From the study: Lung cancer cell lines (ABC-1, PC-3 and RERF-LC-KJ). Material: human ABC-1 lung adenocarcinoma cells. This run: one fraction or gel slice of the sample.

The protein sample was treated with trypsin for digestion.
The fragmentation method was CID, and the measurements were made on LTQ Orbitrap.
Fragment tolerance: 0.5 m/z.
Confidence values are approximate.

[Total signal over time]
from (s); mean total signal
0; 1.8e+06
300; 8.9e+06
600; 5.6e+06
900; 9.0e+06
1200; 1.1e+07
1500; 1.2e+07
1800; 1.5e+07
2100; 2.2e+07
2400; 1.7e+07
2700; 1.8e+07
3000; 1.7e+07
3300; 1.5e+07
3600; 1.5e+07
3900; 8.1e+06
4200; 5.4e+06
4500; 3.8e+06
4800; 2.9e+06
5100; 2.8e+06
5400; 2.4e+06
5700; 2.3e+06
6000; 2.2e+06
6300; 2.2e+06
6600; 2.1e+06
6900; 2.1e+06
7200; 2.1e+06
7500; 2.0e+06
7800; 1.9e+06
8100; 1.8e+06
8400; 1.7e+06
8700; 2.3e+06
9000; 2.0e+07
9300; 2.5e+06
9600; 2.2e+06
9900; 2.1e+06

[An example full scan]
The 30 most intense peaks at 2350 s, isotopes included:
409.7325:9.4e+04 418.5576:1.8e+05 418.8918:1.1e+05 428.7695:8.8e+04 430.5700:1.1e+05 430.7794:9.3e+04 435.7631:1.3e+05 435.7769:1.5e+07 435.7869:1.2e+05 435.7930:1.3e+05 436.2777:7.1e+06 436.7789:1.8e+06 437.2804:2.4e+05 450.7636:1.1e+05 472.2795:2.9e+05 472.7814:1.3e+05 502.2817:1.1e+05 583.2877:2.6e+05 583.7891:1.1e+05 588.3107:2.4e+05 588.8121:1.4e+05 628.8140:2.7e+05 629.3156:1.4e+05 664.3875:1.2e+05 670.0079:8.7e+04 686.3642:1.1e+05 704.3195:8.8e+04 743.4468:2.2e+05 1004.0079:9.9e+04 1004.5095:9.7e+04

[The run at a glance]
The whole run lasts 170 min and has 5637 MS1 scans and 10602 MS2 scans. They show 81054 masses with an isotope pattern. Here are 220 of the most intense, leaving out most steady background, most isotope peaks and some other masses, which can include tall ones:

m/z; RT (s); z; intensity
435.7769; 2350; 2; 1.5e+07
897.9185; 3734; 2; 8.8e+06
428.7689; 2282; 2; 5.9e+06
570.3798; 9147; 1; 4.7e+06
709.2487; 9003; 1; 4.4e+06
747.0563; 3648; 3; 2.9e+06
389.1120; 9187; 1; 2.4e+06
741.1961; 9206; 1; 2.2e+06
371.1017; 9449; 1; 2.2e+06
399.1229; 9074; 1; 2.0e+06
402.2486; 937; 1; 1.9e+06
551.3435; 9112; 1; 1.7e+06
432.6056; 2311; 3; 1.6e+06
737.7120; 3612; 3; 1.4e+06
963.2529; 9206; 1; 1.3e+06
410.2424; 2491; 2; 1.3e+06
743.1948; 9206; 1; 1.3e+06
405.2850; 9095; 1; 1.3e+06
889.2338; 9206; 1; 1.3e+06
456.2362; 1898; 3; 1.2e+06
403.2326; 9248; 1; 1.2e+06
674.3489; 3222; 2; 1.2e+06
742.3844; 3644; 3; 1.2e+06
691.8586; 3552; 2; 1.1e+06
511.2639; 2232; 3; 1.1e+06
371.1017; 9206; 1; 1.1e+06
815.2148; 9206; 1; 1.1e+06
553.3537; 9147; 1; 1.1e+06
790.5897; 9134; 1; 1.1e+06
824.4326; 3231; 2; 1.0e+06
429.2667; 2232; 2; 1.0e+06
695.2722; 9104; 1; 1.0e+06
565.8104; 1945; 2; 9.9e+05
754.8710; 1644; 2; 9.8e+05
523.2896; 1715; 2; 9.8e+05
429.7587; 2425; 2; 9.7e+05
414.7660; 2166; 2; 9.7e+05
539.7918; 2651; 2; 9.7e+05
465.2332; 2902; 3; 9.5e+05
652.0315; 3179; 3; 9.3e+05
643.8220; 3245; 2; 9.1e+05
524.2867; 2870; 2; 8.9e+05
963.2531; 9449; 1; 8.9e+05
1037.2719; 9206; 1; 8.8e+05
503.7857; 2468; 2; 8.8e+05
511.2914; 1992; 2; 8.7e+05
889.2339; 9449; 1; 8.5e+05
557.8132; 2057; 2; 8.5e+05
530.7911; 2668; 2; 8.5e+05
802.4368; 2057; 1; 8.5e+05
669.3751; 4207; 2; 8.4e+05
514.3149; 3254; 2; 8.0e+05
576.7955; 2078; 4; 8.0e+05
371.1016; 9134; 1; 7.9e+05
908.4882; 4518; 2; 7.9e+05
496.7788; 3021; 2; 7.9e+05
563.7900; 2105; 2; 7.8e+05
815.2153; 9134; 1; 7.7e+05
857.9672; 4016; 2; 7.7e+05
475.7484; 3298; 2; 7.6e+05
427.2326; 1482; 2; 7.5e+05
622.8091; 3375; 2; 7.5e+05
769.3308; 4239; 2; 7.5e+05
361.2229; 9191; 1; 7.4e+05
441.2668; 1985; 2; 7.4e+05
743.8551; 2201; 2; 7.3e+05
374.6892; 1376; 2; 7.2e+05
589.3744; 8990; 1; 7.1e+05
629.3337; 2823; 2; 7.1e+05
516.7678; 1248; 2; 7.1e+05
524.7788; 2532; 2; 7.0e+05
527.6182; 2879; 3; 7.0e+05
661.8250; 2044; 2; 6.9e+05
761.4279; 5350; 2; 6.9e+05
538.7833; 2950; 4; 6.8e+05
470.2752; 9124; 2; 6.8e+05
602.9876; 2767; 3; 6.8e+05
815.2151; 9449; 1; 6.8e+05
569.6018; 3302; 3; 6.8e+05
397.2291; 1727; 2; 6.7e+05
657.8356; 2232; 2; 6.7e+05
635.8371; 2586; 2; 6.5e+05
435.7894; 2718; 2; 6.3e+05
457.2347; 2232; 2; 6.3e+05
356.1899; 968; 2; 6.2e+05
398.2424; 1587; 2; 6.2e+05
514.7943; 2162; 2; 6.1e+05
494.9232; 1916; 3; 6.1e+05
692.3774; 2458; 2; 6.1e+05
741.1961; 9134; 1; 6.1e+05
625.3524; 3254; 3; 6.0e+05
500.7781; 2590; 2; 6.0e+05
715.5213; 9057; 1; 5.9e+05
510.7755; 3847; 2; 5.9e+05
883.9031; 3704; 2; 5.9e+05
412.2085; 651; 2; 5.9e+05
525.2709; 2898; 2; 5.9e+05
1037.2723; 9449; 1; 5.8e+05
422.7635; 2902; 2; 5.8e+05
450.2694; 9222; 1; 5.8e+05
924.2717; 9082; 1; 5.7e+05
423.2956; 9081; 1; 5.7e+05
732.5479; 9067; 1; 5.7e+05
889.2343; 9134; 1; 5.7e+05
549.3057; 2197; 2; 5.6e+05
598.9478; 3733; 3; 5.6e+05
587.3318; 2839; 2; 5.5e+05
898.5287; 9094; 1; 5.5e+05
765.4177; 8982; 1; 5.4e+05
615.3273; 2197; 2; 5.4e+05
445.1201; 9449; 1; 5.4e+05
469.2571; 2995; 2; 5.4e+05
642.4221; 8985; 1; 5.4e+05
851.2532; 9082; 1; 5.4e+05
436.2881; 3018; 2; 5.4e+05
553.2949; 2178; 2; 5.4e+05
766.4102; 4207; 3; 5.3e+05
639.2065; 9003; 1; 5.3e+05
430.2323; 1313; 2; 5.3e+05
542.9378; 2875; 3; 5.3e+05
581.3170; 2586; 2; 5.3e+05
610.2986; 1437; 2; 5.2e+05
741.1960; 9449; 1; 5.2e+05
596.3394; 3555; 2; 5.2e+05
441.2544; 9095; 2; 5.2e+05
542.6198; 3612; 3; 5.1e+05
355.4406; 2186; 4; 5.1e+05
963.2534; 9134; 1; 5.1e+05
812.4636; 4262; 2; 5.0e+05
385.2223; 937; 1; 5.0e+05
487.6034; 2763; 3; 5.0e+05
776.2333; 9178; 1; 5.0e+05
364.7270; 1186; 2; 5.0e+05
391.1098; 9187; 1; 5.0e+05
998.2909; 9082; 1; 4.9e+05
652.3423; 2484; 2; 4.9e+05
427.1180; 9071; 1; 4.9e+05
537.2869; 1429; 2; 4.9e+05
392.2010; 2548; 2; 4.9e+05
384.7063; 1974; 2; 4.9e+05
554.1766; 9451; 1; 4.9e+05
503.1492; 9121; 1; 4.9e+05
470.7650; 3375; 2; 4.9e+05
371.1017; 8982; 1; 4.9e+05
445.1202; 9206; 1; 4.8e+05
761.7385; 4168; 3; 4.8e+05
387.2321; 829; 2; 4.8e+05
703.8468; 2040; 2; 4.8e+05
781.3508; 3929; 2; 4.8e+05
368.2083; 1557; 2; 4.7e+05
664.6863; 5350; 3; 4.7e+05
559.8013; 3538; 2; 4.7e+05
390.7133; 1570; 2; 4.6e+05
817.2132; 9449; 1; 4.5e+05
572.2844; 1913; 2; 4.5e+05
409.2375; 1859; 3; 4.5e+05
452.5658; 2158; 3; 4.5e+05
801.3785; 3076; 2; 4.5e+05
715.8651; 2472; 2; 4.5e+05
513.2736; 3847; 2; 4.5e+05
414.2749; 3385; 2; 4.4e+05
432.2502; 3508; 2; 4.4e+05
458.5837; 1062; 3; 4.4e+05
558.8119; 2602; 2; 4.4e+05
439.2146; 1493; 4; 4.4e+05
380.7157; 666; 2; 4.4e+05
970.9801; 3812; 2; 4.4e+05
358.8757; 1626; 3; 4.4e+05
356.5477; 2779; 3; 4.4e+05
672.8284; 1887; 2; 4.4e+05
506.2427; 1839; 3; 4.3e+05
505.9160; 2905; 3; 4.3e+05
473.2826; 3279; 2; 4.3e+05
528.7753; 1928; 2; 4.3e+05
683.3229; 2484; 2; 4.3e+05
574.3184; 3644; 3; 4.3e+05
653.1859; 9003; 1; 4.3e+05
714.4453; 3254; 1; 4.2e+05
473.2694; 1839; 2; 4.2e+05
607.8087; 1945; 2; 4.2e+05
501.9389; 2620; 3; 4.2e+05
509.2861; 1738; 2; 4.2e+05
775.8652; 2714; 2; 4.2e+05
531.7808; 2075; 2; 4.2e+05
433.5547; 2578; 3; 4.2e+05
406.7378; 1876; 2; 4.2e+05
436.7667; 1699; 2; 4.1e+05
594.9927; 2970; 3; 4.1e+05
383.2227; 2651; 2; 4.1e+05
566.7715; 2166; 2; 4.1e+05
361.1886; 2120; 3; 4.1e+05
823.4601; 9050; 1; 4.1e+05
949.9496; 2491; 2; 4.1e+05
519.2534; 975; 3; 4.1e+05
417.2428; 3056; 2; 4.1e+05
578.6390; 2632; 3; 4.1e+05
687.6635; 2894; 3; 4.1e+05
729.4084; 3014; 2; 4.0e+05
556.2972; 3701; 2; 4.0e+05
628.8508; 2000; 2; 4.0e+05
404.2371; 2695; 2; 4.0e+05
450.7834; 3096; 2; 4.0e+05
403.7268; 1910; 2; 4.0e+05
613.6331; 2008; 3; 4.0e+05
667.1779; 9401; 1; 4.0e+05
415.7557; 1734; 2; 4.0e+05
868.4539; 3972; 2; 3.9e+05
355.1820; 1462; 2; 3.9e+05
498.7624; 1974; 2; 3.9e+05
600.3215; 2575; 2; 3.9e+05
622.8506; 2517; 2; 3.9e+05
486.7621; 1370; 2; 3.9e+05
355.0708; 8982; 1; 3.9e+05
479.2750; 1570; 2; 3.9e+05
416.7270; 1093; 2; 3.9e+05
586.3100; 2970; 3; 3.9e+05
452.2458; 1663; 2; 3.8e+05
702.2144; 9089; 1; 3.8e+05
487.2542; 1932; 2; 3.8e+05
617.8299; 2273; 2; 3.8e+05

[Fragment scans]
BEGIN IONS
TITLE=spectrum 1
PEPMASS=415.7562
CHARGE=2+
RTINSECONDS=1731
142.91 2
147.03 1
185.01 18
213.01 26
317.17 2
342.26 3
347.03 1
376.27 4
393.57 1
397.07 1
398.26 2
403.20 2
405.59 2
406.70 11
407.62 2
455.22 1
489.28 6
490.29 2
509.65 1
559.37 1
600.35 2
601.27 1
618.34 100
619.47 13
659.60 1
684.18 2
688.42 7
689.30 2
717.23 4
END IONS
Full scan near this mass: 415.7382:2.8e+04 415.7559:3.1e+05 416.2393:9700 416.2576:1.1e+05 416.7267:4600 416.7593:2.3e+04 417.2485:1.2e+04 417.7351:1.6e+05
Assignments: 618.34: y5, 213.01: b2, 185.01: a2, 619.47: y5 isotope, 406.70: parent-H2O++, 489.28: y4, 376.27: y3, 717.23: y6, 342.26: b3, 490.29: y4 isotope
Potential peptides: {"LVELTQK": 0.99}

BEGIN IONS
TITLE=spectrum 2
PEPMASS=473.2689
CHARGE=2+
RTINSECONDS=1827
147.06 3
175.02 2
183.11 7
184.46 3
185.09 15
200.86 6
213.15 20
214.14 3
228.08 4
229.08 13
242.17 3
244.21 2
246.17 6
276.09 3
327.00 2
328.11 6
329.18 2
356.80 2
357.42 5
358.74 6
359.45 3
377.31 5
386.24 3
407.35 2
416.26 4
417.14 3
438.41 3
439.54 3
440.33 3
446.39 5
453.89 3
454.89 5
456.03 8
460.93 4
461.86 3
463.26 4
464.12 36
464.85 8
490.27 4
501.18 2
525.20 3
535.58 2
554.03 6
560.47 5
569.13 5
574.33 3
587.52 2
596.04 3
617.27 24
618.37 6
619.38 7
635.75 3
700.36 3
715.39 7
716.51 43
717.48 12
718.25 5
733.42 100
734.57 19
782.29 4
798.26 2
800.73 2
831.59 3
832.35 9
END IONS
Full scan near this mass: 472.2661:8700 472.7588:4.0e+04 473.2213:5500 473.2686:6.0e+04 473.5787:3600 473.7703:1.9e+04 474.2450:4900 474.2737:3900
Assignments: 733.42: y6, 464.12: parent-H2O++, 213.15: b2, 734.57: y6 isotope, 185.09: a2, 832.35: y7, 456.03: b4, 715.39: y6-H2O, 619.38: y5, 782.29: b7-NH3, 490.27: y4, 147.06: y1, 276.09: y2
Potential peptides: {"LVNELTEK": 0.99}

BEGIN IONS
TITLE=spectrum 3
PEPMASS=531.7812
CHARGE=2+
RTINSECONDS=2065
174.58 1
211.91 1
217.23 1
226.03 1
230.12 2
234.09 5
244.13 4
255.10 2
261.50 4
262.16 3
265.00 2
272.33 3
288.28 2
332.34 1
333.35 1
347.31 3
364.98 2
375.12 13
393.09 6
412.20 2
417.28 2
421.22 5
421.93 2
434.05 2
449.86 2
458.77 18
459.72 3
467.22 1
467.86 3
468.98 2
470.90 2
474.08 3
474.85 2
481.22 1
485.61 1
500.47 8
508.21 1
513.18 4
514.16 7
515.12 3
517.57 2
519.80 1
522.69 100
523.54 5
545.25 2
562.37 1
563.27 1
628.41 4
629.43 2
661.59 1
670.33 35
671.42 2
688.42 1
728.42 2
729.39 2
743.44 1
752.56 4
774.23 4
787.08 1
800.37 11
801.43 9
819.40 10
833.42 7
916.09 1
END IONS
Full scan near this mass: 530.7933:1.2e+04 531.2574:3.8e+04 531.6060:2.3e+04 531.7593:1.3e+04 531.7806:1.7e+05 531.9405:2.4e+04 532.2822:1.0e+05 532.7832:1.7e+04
Assignments: 522.69: parent-H2O++, 670.33: y6, 458.77: y8-H2O++, 375.12: b4-H2O, 819.40: b8, 833.42: y7, 393.09: b4, 244.13: y2, 467.86: y8++, 417.28: y7++, 230.12: b3, 671.42: y6 isotope
Potential peptides: {"GATYPSEIPK": 0.98}

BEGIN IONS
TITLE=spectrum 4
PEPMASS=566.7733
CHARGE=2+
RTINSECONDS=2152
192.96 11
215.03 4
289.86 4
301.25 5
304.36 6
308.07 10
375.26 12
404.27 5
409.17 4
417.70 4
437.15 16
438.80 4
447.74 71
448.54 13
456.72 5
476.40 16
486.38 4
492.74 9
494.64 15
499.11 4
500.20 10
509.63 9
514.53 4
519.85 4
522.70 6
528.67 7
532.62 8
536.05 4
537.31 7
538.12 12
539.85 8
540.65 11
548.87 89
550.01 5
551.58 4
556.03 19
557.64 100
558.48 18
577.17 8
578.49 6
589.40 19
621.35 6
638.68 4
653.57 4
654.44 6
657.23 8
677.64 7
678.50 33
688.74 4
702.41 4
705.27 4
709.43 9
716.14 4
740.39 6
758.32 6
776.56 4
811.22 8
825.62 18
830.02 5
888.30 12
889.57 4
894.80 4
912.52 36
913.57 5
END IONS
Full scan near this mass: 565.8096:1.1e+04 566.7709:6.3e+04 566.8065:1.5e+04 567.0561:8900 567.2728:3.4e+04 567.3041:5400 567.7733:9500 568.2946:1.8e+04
Assignments: 557.64: parent-H2O++, 447.74: y8-H2O++, 912.52: y8, 678.50: y6, 825.62: y7, 476.40: y4, 437.15: b4-H2O, 538.12: b5-H2O or y9++, 375.26: y3, 192.96: a2, 308.07: b3, 657.23: b6, 758.32: b7, 304.36: y2, 740.39: b7-H2O, 913.57: y8 isotope
Potential peptides: {"GYSFTTTAER": 0.99}

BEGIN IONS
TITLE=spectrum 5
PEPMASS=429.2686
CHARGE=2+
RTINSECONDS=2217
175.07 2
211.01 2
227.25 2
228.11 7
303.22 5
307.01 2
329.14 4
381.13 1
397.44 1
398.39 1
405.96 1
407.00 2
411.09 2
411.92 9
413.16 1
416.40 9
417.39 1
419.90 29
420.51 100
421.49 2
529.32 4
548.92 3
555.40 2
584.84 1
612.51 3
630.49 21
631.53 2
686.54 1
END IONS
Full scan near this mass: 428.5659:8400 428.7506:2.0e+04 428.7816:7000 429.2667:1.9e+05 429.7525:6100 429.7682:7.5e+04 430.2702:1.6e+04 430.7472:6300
Assignments: 420.51: parent-H2O++, 630.49: y5, 416.40: y3, 228.11: b2, 303.22: y2, 529.32: y4, 329.14: b3, 612.51: y5-H2O, 631.53: y5 isotope, 211.01: b2-NH3, 555.40: b5, 417.39: y3 isotope
Potential peptides: {"LNTLLQR": 0.98}

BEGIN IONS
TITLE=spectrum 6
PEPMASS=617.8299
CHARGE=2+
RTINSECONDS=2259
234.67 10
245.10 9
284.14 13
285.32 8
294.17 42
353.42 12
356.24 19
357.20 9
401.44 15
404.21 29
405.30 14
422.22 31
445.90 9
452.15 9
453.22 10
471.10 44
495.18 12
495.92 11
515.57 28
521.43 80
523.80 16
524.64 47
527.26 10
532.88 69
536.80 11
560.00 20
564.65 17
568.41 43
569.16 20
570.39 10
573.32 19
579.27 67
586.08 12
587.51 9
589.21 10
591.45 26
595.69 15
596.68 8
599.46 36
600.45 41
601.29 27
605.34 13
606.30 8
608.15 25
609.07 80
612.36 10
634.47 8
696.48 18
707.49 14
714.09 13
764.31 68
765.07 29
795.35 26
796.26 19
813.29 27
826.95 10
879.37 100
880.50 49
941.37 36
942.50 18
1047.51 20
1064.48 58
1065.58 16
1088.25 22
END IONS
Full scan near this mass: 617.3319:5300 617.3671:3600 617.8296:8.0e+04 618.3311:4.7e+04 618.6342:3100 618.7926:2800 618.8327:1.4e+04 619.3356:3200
Assignments: 879.37: y8, 609.07: parent-H2O++, 532.88: y10++, 764.31: y7, 1064.48: y10, 880.50: y8 isotope, 471.10: b5, 568.41: y11++, 294.17: y2, 941.37: b10, 422.22: y3, 404.21: y3-H2O, 813.29: b9, 795.35: b9-H2O, 356.24: b4, 942.50: b10 isotope, 1065.58: y10 isotope
Potential peptides: {"VAGQDGSVVQFK": 0.99}

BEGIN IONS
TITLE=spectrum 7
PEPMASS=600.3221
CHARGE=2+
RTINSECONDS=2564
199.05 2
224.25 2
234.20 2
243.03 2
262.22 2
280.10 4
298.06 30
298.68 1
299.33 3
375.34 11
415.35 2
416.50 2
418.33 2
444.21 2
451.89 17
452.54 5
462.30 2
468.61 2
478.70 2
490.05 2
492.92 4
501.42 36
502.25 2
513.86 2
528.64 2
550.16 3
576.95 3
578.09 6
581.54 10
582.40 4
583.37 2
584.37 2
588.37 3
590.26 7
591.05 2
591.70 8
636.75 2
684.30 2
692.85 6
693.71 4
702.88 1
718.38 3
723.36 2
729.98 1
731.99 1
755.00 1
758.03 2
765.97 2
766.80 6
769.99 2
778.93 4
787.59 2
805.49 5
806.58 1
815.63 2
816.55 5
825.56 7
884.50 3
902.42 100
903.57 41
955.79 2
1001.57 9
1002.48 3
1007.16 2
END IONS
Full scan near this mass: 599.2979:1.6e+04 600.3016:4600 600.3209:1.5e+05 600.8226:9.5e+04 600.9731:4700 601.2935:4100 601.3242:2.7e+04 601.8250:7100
Assignments: 902.42: y8, 903.57: y8 isotope, 501.42: y9++, 298.06: b3, 451.89: y8++, 375.34: y3, 1001.57: y9, 825.56: b8, 805.49: y7, 280.10: b3-H2O, 718.38: y6, 1002.48: y9 isotope, 884.50: y8-H2O, 806.58: y7 isotope
Potential peptides: {"TPVPSDIDISR": 0.99}

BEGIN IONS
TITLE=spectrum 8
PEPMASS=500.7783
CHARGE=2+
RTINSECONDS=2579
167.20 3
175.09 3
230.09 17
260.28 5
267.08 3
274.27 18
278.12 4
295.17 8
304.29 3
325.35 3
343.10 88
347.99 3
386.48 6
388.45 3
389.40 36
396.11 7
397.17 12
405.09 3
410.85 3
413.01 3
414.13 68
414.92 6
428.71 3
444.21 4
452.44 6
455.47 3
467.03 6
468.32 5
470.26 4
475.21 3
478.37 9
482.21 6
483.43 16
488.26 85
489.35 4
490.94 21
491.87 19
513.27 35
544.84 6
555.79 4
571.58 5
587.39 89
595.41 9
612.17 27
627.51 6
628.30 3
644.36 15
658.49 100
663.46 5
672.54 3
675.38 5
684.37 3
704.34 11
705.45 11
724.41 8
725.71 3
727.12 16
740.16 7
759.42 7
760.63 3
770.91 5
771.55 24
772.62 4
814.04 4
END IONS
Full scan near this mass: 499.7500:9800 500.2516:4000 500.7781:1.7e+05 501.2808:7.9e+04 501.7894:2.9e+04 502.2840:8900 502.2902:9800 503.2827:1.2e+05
Assignments: 658.49: y6, 587.39: y5, 343.10: b3, 488.26: y4, 414.13: b4, 389.40: y3, 513.27: b5, 612.17: b6, 771.55: y7, 274.27: y2, 230.09: b2, 727.12: b7, 397.17: b4-NH3, 595.41: b6-NH3, 396.11: b4-H2O, 489.35: y4 isotope, 772.62: y7 isotope, 470.26: y4-H2O, 175.09: y1
Potential peptides: {"NDLAVVDVR": 0.99}

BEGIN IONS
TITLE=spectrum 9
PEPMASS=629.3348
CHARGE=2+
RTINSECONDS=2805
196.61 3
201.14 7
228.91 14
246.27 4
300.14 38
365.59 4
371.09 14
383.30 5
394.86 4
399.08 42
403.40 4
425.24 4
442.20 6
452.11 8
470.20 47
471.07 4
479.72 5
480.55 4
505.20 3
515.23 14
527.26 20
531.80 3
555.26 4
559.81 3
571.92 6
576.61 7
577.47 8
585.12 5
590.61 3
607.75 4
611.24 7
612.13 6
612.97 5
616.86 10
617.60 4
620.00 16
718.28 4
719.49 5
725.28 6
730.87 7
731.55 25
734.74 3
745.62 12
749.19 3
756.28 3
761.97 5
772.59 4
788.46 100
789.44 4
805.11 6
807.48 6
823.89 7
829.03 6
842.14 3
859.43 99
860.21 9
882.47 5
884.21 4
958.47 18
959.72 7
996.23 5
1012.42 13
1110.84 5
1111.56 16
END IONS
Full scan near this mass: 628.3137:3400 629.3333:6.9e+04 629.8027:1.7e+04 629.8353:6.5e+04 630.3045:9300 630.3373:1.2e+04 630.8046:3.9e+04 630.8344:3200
Assignments: 788.46: y7, 859.43: y8, 470.20: b5, 399.08: b4, 300.14: b3, 731.55: y6, 527.26: b6, 958.47: y9, 1111.56: b11, 228.91: b2, 515.23: y10++, 371.09: a4, 1012.42: b10, 201.14: a2, 442.20: a5, 571.92: y11++, 479.72: y9++, 789.44: y7 isotope, 471.07: b5 isotope, 246.27: y2, 505.20: y4
Potential peptides: {"DLAVAGPEMQVK": 0.99}

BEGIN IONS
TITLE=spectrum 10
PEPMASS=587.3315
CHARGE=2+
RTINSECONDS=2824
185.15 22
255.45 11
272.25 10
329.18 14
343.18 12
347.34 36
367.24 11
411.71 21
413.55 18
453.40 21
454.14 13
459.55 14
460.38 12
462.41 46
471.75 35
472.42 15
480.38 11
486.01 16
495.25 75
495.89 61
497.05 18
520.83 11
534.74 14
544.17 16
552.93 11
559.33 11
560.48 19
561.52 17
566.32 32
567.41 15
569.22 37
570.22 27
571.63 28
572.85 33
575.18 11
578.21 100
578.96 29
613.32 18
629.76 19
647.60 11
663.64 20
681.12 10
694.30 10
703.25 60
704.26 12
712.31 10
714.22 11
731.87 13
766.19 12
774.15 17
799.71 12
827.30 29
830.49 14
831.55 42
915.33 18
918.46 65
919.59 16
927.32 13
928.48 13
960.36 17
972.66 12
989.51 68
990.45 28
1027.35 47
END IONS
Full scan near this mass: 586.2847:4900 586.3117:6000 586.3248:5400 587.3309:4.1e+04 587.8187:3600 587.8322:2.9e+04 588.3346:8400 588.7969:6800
Assignments: 578.21: parent-H2O++, 495.25: y9++, 989.51: y9, 918.46: y8, 703.25: y6, 1027.35: b10, 462.41: y4, 831.55: y7, 347.34: y3, 566.32: b6-H2O, 827.30: b8, 990.45: y9 isotope, 185.15: b2, 919.59: y8 isotope, 567.41: b6-H2O isotope, 329.18: y3-H2O, 454.14: b5-NH3, 343.18: b4, 704.26: y6 isotope, 694.30: b7-H2O, 712.31: b7
Potential peptides: {"ALASQLQDSLK": 0.99}

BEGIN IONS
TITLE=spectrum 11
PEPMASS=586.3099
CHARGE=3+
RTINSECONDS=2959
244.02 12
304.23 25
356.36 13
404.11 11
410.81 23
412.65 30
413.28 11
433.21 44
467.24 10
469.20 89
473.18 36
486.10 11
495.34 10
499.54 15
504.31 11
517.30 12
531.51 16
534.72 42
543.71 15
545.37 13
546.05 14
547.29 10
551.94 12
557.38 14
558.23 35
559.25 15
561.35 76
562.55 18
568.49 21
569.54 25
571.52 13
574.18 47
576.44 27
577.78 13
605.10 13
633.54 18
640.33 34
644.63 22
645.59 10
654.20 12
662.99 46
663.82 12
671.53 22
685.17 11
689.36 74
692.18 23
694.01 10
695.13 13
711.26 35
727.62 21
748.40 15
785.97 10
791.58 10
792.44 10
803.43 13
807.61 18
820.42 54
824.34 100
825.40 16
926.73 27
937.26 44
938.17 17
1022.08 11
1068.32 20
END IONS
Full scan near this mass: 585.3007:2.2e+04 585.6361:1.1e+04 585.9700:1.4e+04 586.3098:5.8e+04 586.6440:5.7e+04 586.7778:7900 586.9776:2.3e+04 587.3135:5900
Assignments: 824.34: b8, 469.20: b9++, 561.35: y4, 689.36: y5, 820.42: y6, 662.99: b12++, 433.21: y3, 534.72: b10++, 711.26: b7, 640.33: b6, 412.65: b8++, 304.23: y2, 410.81: y6++, 727.62: b13++, 562.55: y4 isotope, 825.40: b8 isotope, 356.36: b7++, 467.24: y7++
Potential peptides: {"LAQQQAALLMQQEER": 0.99}

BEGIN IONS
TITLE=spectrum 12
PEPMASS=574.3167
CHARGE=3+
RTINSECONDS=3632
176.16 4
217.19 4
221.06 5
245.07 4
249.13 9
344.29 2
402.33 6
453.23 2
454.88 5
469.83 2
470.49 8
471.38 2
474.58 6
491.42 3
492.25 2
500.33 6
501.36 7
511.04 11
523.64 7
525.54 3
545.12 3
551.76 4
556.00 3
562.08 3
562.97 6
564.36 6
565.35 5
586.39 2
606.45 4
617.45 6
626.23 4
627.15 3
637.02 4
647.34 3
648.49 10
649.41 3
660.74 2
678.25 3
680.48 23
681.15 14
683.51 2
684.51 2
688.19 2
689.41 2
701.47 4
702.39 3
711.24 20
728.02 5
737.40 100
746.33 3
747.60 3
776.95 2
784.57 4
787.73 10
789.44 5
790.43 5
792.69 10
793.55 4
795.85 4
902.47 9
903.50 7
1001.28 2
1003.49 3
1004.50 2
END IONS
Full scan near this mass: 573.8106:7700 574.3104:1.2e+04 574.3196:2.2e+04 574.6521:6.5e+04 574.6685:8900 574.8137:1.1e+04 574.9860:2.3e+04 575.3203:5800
Assignments: 737.40: y13++, 680.48: y12++ or y6-H2O, 511.04: y9++, 787.73: y14++, 249.13: b2, 470.49: y4, 564.36: b5, 701.47: b6, 637.02: y11++, 471.38: y4 isotope, 344.29: b3-H2O
Potential peptides: {"FTISDHPQPIDPLLK": 0.98}

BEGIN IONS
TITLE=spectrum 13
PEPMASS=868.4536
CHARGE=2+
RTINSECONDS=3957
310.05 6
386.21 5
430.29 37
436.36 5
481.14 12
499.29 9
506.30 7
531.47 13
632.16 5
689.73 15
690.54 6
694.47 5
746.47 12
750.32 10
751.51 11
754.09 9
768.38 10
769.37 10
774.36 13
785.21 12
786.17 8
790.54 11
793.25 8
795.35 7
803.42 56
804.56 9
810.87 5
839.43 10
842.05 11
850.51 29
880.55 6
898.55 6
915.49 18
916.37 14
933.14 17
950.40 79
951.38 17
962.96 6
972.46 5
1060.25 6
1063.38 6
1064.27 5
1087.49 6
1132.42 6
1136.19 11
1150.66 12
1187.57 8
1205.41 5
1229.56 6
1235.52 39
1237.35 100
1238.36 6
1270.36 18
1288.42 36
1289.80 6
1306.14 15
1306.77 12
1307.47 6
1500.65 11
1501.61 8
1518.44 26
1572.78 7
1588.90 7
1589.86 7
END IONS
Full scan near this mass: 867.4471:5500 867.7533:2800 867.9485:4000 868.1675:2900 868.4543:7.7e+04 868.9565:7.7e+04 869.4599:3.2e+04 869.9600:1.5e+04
Assignments: 1237.35: y13, 950.40: y10, 803.42: y9, 430.29: y4, 915.49: b9-H2O, 951.38: y10 isotope, 531.47: y5, 746.47: y8, 481.14: b5-H2O, 1306.77: b14, 1150.66: y12, 1500.65: b16-H2O, 768.38: b8-H2O, 804.56: y9 isotope, 499.29: b5, 1187.57: b13-H2O, 1501.61: b16-H2O isotope, 1572.78: b17-NH3, 1238.36: y13 isotope, 1087.49: b12-NH3, 1289.80: b14-NH3, 386.21: b4, 972.46: b10-H2O, 632.16: y6
Potential peptides: {"LGNTISSLFGGGTTPDAK": 0.99}

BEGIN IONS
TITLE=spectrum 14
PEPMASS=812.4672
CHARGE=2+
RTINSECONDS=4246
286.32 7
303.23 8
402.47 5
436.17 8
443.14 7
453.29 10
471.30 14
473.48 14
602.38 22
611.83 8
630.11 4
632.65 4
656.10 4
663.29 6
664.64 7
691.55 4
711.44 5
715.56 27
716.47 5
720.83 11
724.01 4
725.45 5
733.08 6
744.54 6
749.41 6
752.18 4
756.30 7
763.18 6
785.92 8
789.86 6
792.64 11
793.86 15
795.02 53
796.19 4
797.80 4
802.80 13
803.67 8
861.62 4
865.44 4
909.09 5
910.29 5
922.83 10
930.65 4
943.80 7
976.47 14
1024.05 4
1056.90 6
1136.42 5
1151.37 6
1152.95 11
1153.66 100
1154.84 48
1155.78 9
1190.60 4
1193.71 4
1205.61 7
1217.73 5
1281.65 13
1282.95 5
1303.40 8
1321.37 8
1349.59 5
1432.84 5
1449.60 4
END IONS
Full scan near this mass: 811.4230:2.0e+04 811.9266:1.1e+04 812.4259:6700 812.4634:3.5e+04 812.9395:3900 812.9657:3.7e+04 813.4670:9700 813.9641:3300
Assignments: 1153.66: y10, 1154.84: y10 isotope, 715.56: y6, 602.38: y5, 473.48: y4, 471.30: b5, 1281.65: y11, 792.64: b8-H2O, 720.83: y13++, 453.29: b5-H2O, 303.23: y2, 286.32: y2-NH3, 1205.61: b12-NH3, 663.29: b7-H2O, 1432.84: b14-NH3, 402.47: y3, 716.47: y6 isotope
Potential peptides: {"LAGTQPLEVLEAVQR": 0.99}

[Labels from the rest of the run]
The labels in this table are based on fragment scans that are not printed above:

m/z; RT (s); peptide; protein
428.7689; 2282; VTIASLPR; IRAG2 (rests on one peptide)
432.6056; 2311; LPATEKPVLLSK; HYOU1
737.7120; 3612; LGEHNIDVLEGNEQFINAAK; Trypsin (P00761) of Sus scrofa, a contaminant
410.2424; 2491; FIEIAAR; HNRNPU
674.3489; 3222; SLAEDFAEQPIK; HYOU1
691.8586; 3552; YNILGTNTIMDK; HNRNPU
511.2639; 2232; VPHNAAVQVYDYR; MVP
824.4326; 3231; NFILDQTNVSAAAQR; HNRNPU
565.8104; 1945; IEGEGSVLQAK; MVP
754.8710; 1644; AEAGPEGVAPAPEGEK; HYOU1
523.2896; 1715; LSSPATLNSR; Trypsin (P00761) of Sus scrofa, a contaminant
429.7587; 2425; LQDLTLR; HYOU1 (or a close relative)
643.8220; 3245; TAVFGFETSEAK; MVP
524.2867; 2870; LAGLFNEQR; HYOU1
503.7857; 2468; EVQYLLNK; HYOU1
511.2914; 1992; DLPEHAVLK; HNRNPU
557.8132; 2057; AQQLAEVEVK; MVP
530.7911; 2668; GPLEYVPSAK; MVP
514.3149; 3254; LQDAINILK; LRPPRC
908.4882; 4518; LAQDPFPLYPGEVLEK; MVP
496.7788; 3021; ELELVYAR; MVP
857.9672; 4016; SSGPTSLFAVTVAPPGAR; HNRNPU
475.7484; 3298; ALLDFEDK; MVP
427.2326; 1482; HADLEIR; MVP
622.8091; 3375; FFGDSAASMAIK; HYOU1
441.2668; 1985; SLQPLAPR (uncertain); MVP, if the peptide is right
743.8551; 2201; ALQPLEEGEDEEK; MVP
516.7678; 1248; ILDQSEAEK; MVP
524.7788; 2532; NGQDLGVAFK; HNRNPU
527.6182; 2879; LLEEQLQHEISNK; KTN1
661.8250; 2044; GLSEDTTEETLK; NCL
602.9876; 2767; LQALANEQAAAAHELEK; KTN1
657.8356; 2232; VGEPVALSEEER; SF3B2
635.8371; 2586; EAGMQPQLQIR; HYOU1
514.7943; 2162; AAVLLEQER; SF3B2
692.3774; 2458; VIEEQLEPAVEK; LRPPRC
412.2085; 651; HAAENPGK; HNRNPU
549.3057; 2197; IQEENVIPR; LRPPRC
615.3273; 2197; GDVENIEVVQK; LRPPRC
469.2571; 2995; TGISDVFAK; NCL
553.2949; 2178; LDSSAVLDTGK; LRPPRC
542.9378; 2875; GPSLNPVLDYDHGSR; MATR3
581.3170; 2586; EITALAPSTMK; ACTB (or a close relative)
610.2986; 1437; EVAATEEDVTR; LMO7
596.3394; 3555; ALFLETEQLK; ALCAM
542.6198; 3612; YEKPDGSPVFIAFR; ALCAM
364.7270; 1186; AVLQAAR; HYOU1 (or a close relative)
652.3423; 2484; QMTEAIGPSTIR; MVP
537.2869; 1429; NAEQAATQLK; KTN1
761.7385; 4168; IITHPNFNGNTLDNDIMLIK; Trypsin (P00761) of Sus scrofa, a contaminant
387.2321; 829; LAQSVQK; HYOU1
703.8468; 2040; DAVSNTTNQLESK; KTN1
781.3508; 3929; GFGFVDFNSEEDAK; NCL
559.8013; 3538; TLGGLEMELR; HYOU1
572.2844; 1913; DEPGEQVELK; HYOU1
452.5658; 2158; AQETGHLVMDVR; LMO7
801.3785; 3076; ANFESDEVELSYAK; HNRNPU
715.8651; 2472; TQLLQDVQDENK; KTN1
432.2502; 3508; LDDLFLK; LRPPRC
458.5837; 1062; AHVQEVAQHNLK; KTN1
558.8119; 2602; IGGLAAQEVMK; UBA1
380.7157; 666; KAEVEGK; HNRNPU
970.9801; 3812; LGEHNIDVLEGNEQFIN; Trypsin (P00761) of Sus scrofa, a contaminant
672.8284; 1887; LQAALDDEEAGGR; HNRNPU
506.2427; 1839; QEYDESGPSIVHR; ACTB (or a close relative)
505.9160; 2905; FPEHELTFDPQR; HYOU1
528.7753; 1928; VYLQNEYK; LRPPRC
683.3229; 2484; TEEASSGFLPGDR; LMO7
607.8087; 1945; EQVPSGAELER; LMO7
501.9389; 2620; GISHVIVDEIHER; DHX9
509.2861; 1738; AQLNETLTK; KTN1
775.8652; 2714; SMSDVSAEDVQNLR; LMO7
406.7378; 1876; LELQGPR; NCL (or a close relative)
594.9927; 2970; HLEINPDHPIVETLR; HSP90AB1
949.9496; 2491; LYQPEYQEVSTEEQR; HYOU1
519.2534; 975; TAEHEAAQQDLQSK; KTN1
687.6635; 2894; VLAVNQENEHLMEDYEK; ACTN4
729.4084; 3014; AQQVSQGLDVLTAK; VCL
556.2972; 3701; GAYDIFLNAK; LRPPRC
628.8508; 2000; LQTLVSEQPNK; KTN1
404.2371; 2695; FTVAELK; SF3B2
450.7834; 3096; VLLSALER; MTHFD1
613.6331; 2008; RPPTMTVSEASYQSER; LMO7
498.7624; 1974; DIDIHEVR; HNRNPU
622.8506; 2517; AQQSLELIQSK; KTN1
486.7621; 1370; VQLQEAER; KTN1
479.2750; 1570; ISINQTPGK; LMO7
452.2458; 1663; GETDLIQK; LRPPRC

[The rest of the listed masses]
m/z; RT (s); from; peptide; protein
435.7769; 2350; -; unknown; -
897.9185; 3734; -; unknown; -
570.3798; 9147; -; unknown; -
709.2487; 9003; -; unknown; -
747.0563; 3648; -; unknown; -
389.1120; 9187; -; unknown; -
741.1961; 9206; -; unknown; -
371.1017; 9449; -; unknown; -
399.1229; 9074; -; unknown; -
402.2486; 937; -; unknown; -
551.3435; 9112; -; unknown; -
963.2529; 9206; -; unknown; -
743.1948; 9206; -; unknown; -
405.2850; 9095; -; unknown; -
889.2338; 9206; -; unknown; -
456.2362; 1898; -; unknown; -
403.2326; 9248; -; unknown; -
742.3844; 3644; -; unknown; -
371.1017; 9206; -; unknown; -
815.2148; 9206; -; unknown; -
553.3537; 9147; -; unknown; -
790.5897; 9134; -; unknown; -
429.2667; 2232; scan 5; LNTLLQR; HNRNPU (or a close relative)
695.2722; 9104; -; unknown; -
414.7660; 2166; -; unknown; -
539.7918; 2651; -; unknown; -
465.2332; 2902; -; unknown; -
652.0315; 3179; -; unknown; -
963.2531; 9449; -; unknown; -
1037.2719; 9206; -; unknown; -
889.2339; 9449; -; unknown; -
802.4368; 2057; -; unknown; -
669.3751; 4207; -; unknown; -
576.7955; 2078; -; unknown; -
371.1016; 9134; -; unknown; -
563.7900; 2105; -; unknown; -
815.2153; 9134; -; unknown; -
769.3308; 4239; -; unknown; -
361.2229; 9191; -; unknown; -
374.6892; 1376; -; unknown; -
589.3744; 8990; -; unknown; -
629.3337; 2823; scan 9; DLAVAGPEMQVK; MVP
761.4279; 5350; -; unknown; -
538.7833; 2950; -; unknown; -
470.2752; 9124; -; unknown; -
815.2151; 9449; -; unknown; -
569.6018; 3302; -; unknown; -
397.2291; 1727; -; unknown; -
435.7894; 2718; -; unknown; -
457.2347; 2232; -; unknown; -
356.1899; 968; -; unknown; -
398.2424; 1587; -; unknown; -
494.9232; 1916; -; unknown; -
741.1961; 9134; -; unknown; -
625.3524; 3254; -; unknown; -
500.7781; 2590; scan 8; NDLAVVDVR; NCL
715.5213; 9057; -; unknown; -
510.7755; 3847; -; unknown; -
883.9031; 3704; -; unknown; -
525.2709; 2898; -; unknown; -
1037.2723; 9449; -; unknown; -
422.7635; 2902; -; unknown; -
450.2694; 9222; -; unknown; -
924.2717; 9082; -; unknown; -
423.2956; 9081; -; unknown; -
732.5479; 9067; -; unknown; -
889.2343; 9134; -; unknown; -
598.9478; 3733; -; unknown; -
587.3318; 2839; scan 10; ALASQLQDSLK; VCL
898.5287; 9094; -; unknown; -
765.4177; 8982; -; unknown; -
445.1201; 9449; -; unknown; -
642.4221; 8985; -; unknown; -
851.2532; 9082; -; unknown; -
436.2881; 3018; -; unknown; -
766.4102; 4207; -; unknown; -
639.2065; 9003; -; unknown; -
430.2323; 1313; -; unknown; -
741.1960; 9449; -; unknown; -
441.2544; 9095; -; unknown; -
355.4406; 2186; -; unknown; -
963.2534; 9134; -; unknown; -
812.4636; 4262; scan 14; LAGTQPLEVLEAVQR; UBA1
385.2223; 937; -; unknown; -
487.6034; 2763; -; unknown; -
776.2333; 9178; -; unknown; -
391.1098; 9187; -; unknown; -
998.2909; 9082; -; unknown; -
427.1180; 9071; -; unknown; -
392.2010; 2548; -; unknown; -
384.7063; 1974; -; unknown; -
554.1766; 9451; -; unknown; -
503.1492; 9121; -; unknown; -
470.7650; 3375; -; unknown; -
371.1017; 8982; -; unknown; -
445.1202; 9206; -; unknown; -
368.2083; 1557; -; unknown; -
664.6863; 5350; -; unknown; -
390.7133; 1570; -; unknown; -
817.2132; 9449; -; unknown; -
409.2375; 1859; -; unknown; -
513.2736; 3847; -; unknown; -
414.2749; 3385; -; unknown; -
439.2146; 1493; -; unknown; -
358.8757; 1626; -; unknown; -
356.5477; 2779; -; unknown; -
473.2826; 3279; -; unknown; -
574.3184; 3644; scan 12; FTISDHPQPIDPLLK; CAND1
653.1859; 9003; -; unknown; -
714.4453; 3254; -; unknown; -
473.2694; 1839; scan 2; LVNELTEK; KTN1
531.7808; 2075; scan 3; GATYPSEIPK; LMO7
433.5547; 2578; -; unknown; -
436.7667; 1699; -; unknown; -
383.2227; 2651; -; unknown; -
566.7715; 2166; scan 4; GYSFTTTAER; ACTB (or a close relative)
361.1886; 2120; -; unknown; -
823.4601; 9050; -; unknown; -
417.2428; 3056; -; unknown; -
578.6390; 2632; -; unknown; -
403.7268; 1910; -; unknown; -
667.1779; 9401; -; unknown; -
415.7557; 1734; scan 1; LVELTQK; LRPPRC (or a close relative)
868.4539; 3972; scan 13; LGNTISSLFGGGTTPDAK; HYOU1
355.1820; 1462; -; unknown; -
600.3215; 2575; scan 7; TPVPSDIDISR; MTHFD1
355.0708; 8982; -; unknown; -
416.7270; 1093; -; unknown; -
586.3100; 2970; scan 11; LAQQQAALLMQQEER; SF3B2
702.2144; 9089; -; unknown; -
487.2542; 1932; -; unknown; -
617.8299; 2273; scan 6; VAGQDGSVVQFK; SUMO2 (or a close relative)

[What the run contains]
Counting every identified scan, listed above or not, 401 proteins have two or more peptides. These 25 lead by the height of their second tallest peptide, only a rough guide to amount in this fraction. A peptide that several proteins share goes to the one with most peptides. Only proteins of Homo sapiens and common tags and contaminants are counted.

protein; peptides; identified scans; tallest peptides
Trypsin (P00761, Sus scrofa), a common contaminant; 7; 18; 8.7e+06 1.4e+06 9.8e+05
Heterogeneous nuclear ribonucleoprotein U (HNRNPU, Q00839); 25; 34; 1.4e+06 1.3e+06 1.1e+06
Hypoxia up-regulated protein 1 (HYOU1, Q9Y4L1); 37; 61; 1.6e+06 1.2e+06 9.8e+05
Major vault protein (MVP, Q14764); 32; 42; 1.1e+06 9.9e+05 9.1e+05
Elongation factor 1-alpha 1 (EEF1A1, P68104) (or a close relative); 10; 11; 7.8e+05 7.2e+05 5.4e+05
Nucleolin (NCL, P19338); 15; 16; 8.4e+05 6.9e+05 6.0e+05
Kinectin (KTN1, Q86UP2); 56; 65; 7.0e+05 6.8e+05 6.1e+05
Leucine-rich PPR motif-containing protein, mitochondrial (LRPPRC, P42704); 47; 54; 8.0e+05 6.1e+05 5.6e+05
Splicing factor 3B subunit 2 (SF3B2, Q13435); 30; 37; 6.7e+05 6.1e+05 5.8e+05
Actin, cytoplasmic 1 (ACTB, P60709) (or a close relative); 11; 14; 5.3e+05 5.1e+05 4.3e+05
CD166 antigen (ALCAM, Q13740); 8; 9; 5.2e+05 5.1e+05 4.0e+05
LIM domain only protein 7 (LMO7, Q8WWI1); 43; 54; 5.2e+05 4.5e+05 4.3e+05
Ubiquitin-like modifier-activating enzyme 1 (UBA1, P22314); 23; 30; 5.0e+05 4.4e+05 3.5e+05
Heat shock protein HSP 90-beta (HSP90AB1, P08238); 23; 24; 4.7e+05 4.1e+05 3.7e+05
Vinculin (VCL, P18206); 39; 46; 5.5e+05 4.0e+05 3.8e+05
C-1-tetrahydrofolate synthase, cytoplasmic (MTHFD1, P11586); 31; 35; 4.4e+05 4.0e+05 3.9e+05
Alpha-actinin-4 (ACTN4, O43707); 37; 40; 4.1e+05 3.7e+05 3.6e+05
Elongation factor 2 (EEF2, P13639); 22; 22; 3.7e+05 3.6e+05 2.7e+05
ATP-dependent RNA helicase A (DHX9, Q08211); 23; 26; 4.2e+05 3.2e+05 3.1e+05
Matrin-3 (MATR3, P43243); 17; 20; 5.3e+05 3.1e+05 2.6e+05
Solute carrier family 2, facilitated glucose transporter member 1 (SLC2A1, P11166); 6; 8; 3.4e+05 3.1e+05 3.0e+05
Cullin-associated NEDD8-dissociated protein 1 (CAND1, Q86VP6); 22; 24; 4.3e+05 3.0e+05 2.6e+05
Lysosome-associated membrane glycoprotein 1 (LAMP1, P11279); 4; 4; 5.1e+05 2.8e+05 8.3e+04
Ubiquitin-associated protein 2-like (UBAP2L, Q14157); 17; 21; 3.3e+05 2.6e+05 2.2e+05
Protein phosphatase 1 regulatory subunit 12A (PPP1R12A, O14974); 22; 24; 2.6e+05 2.5e+05 2.1e+05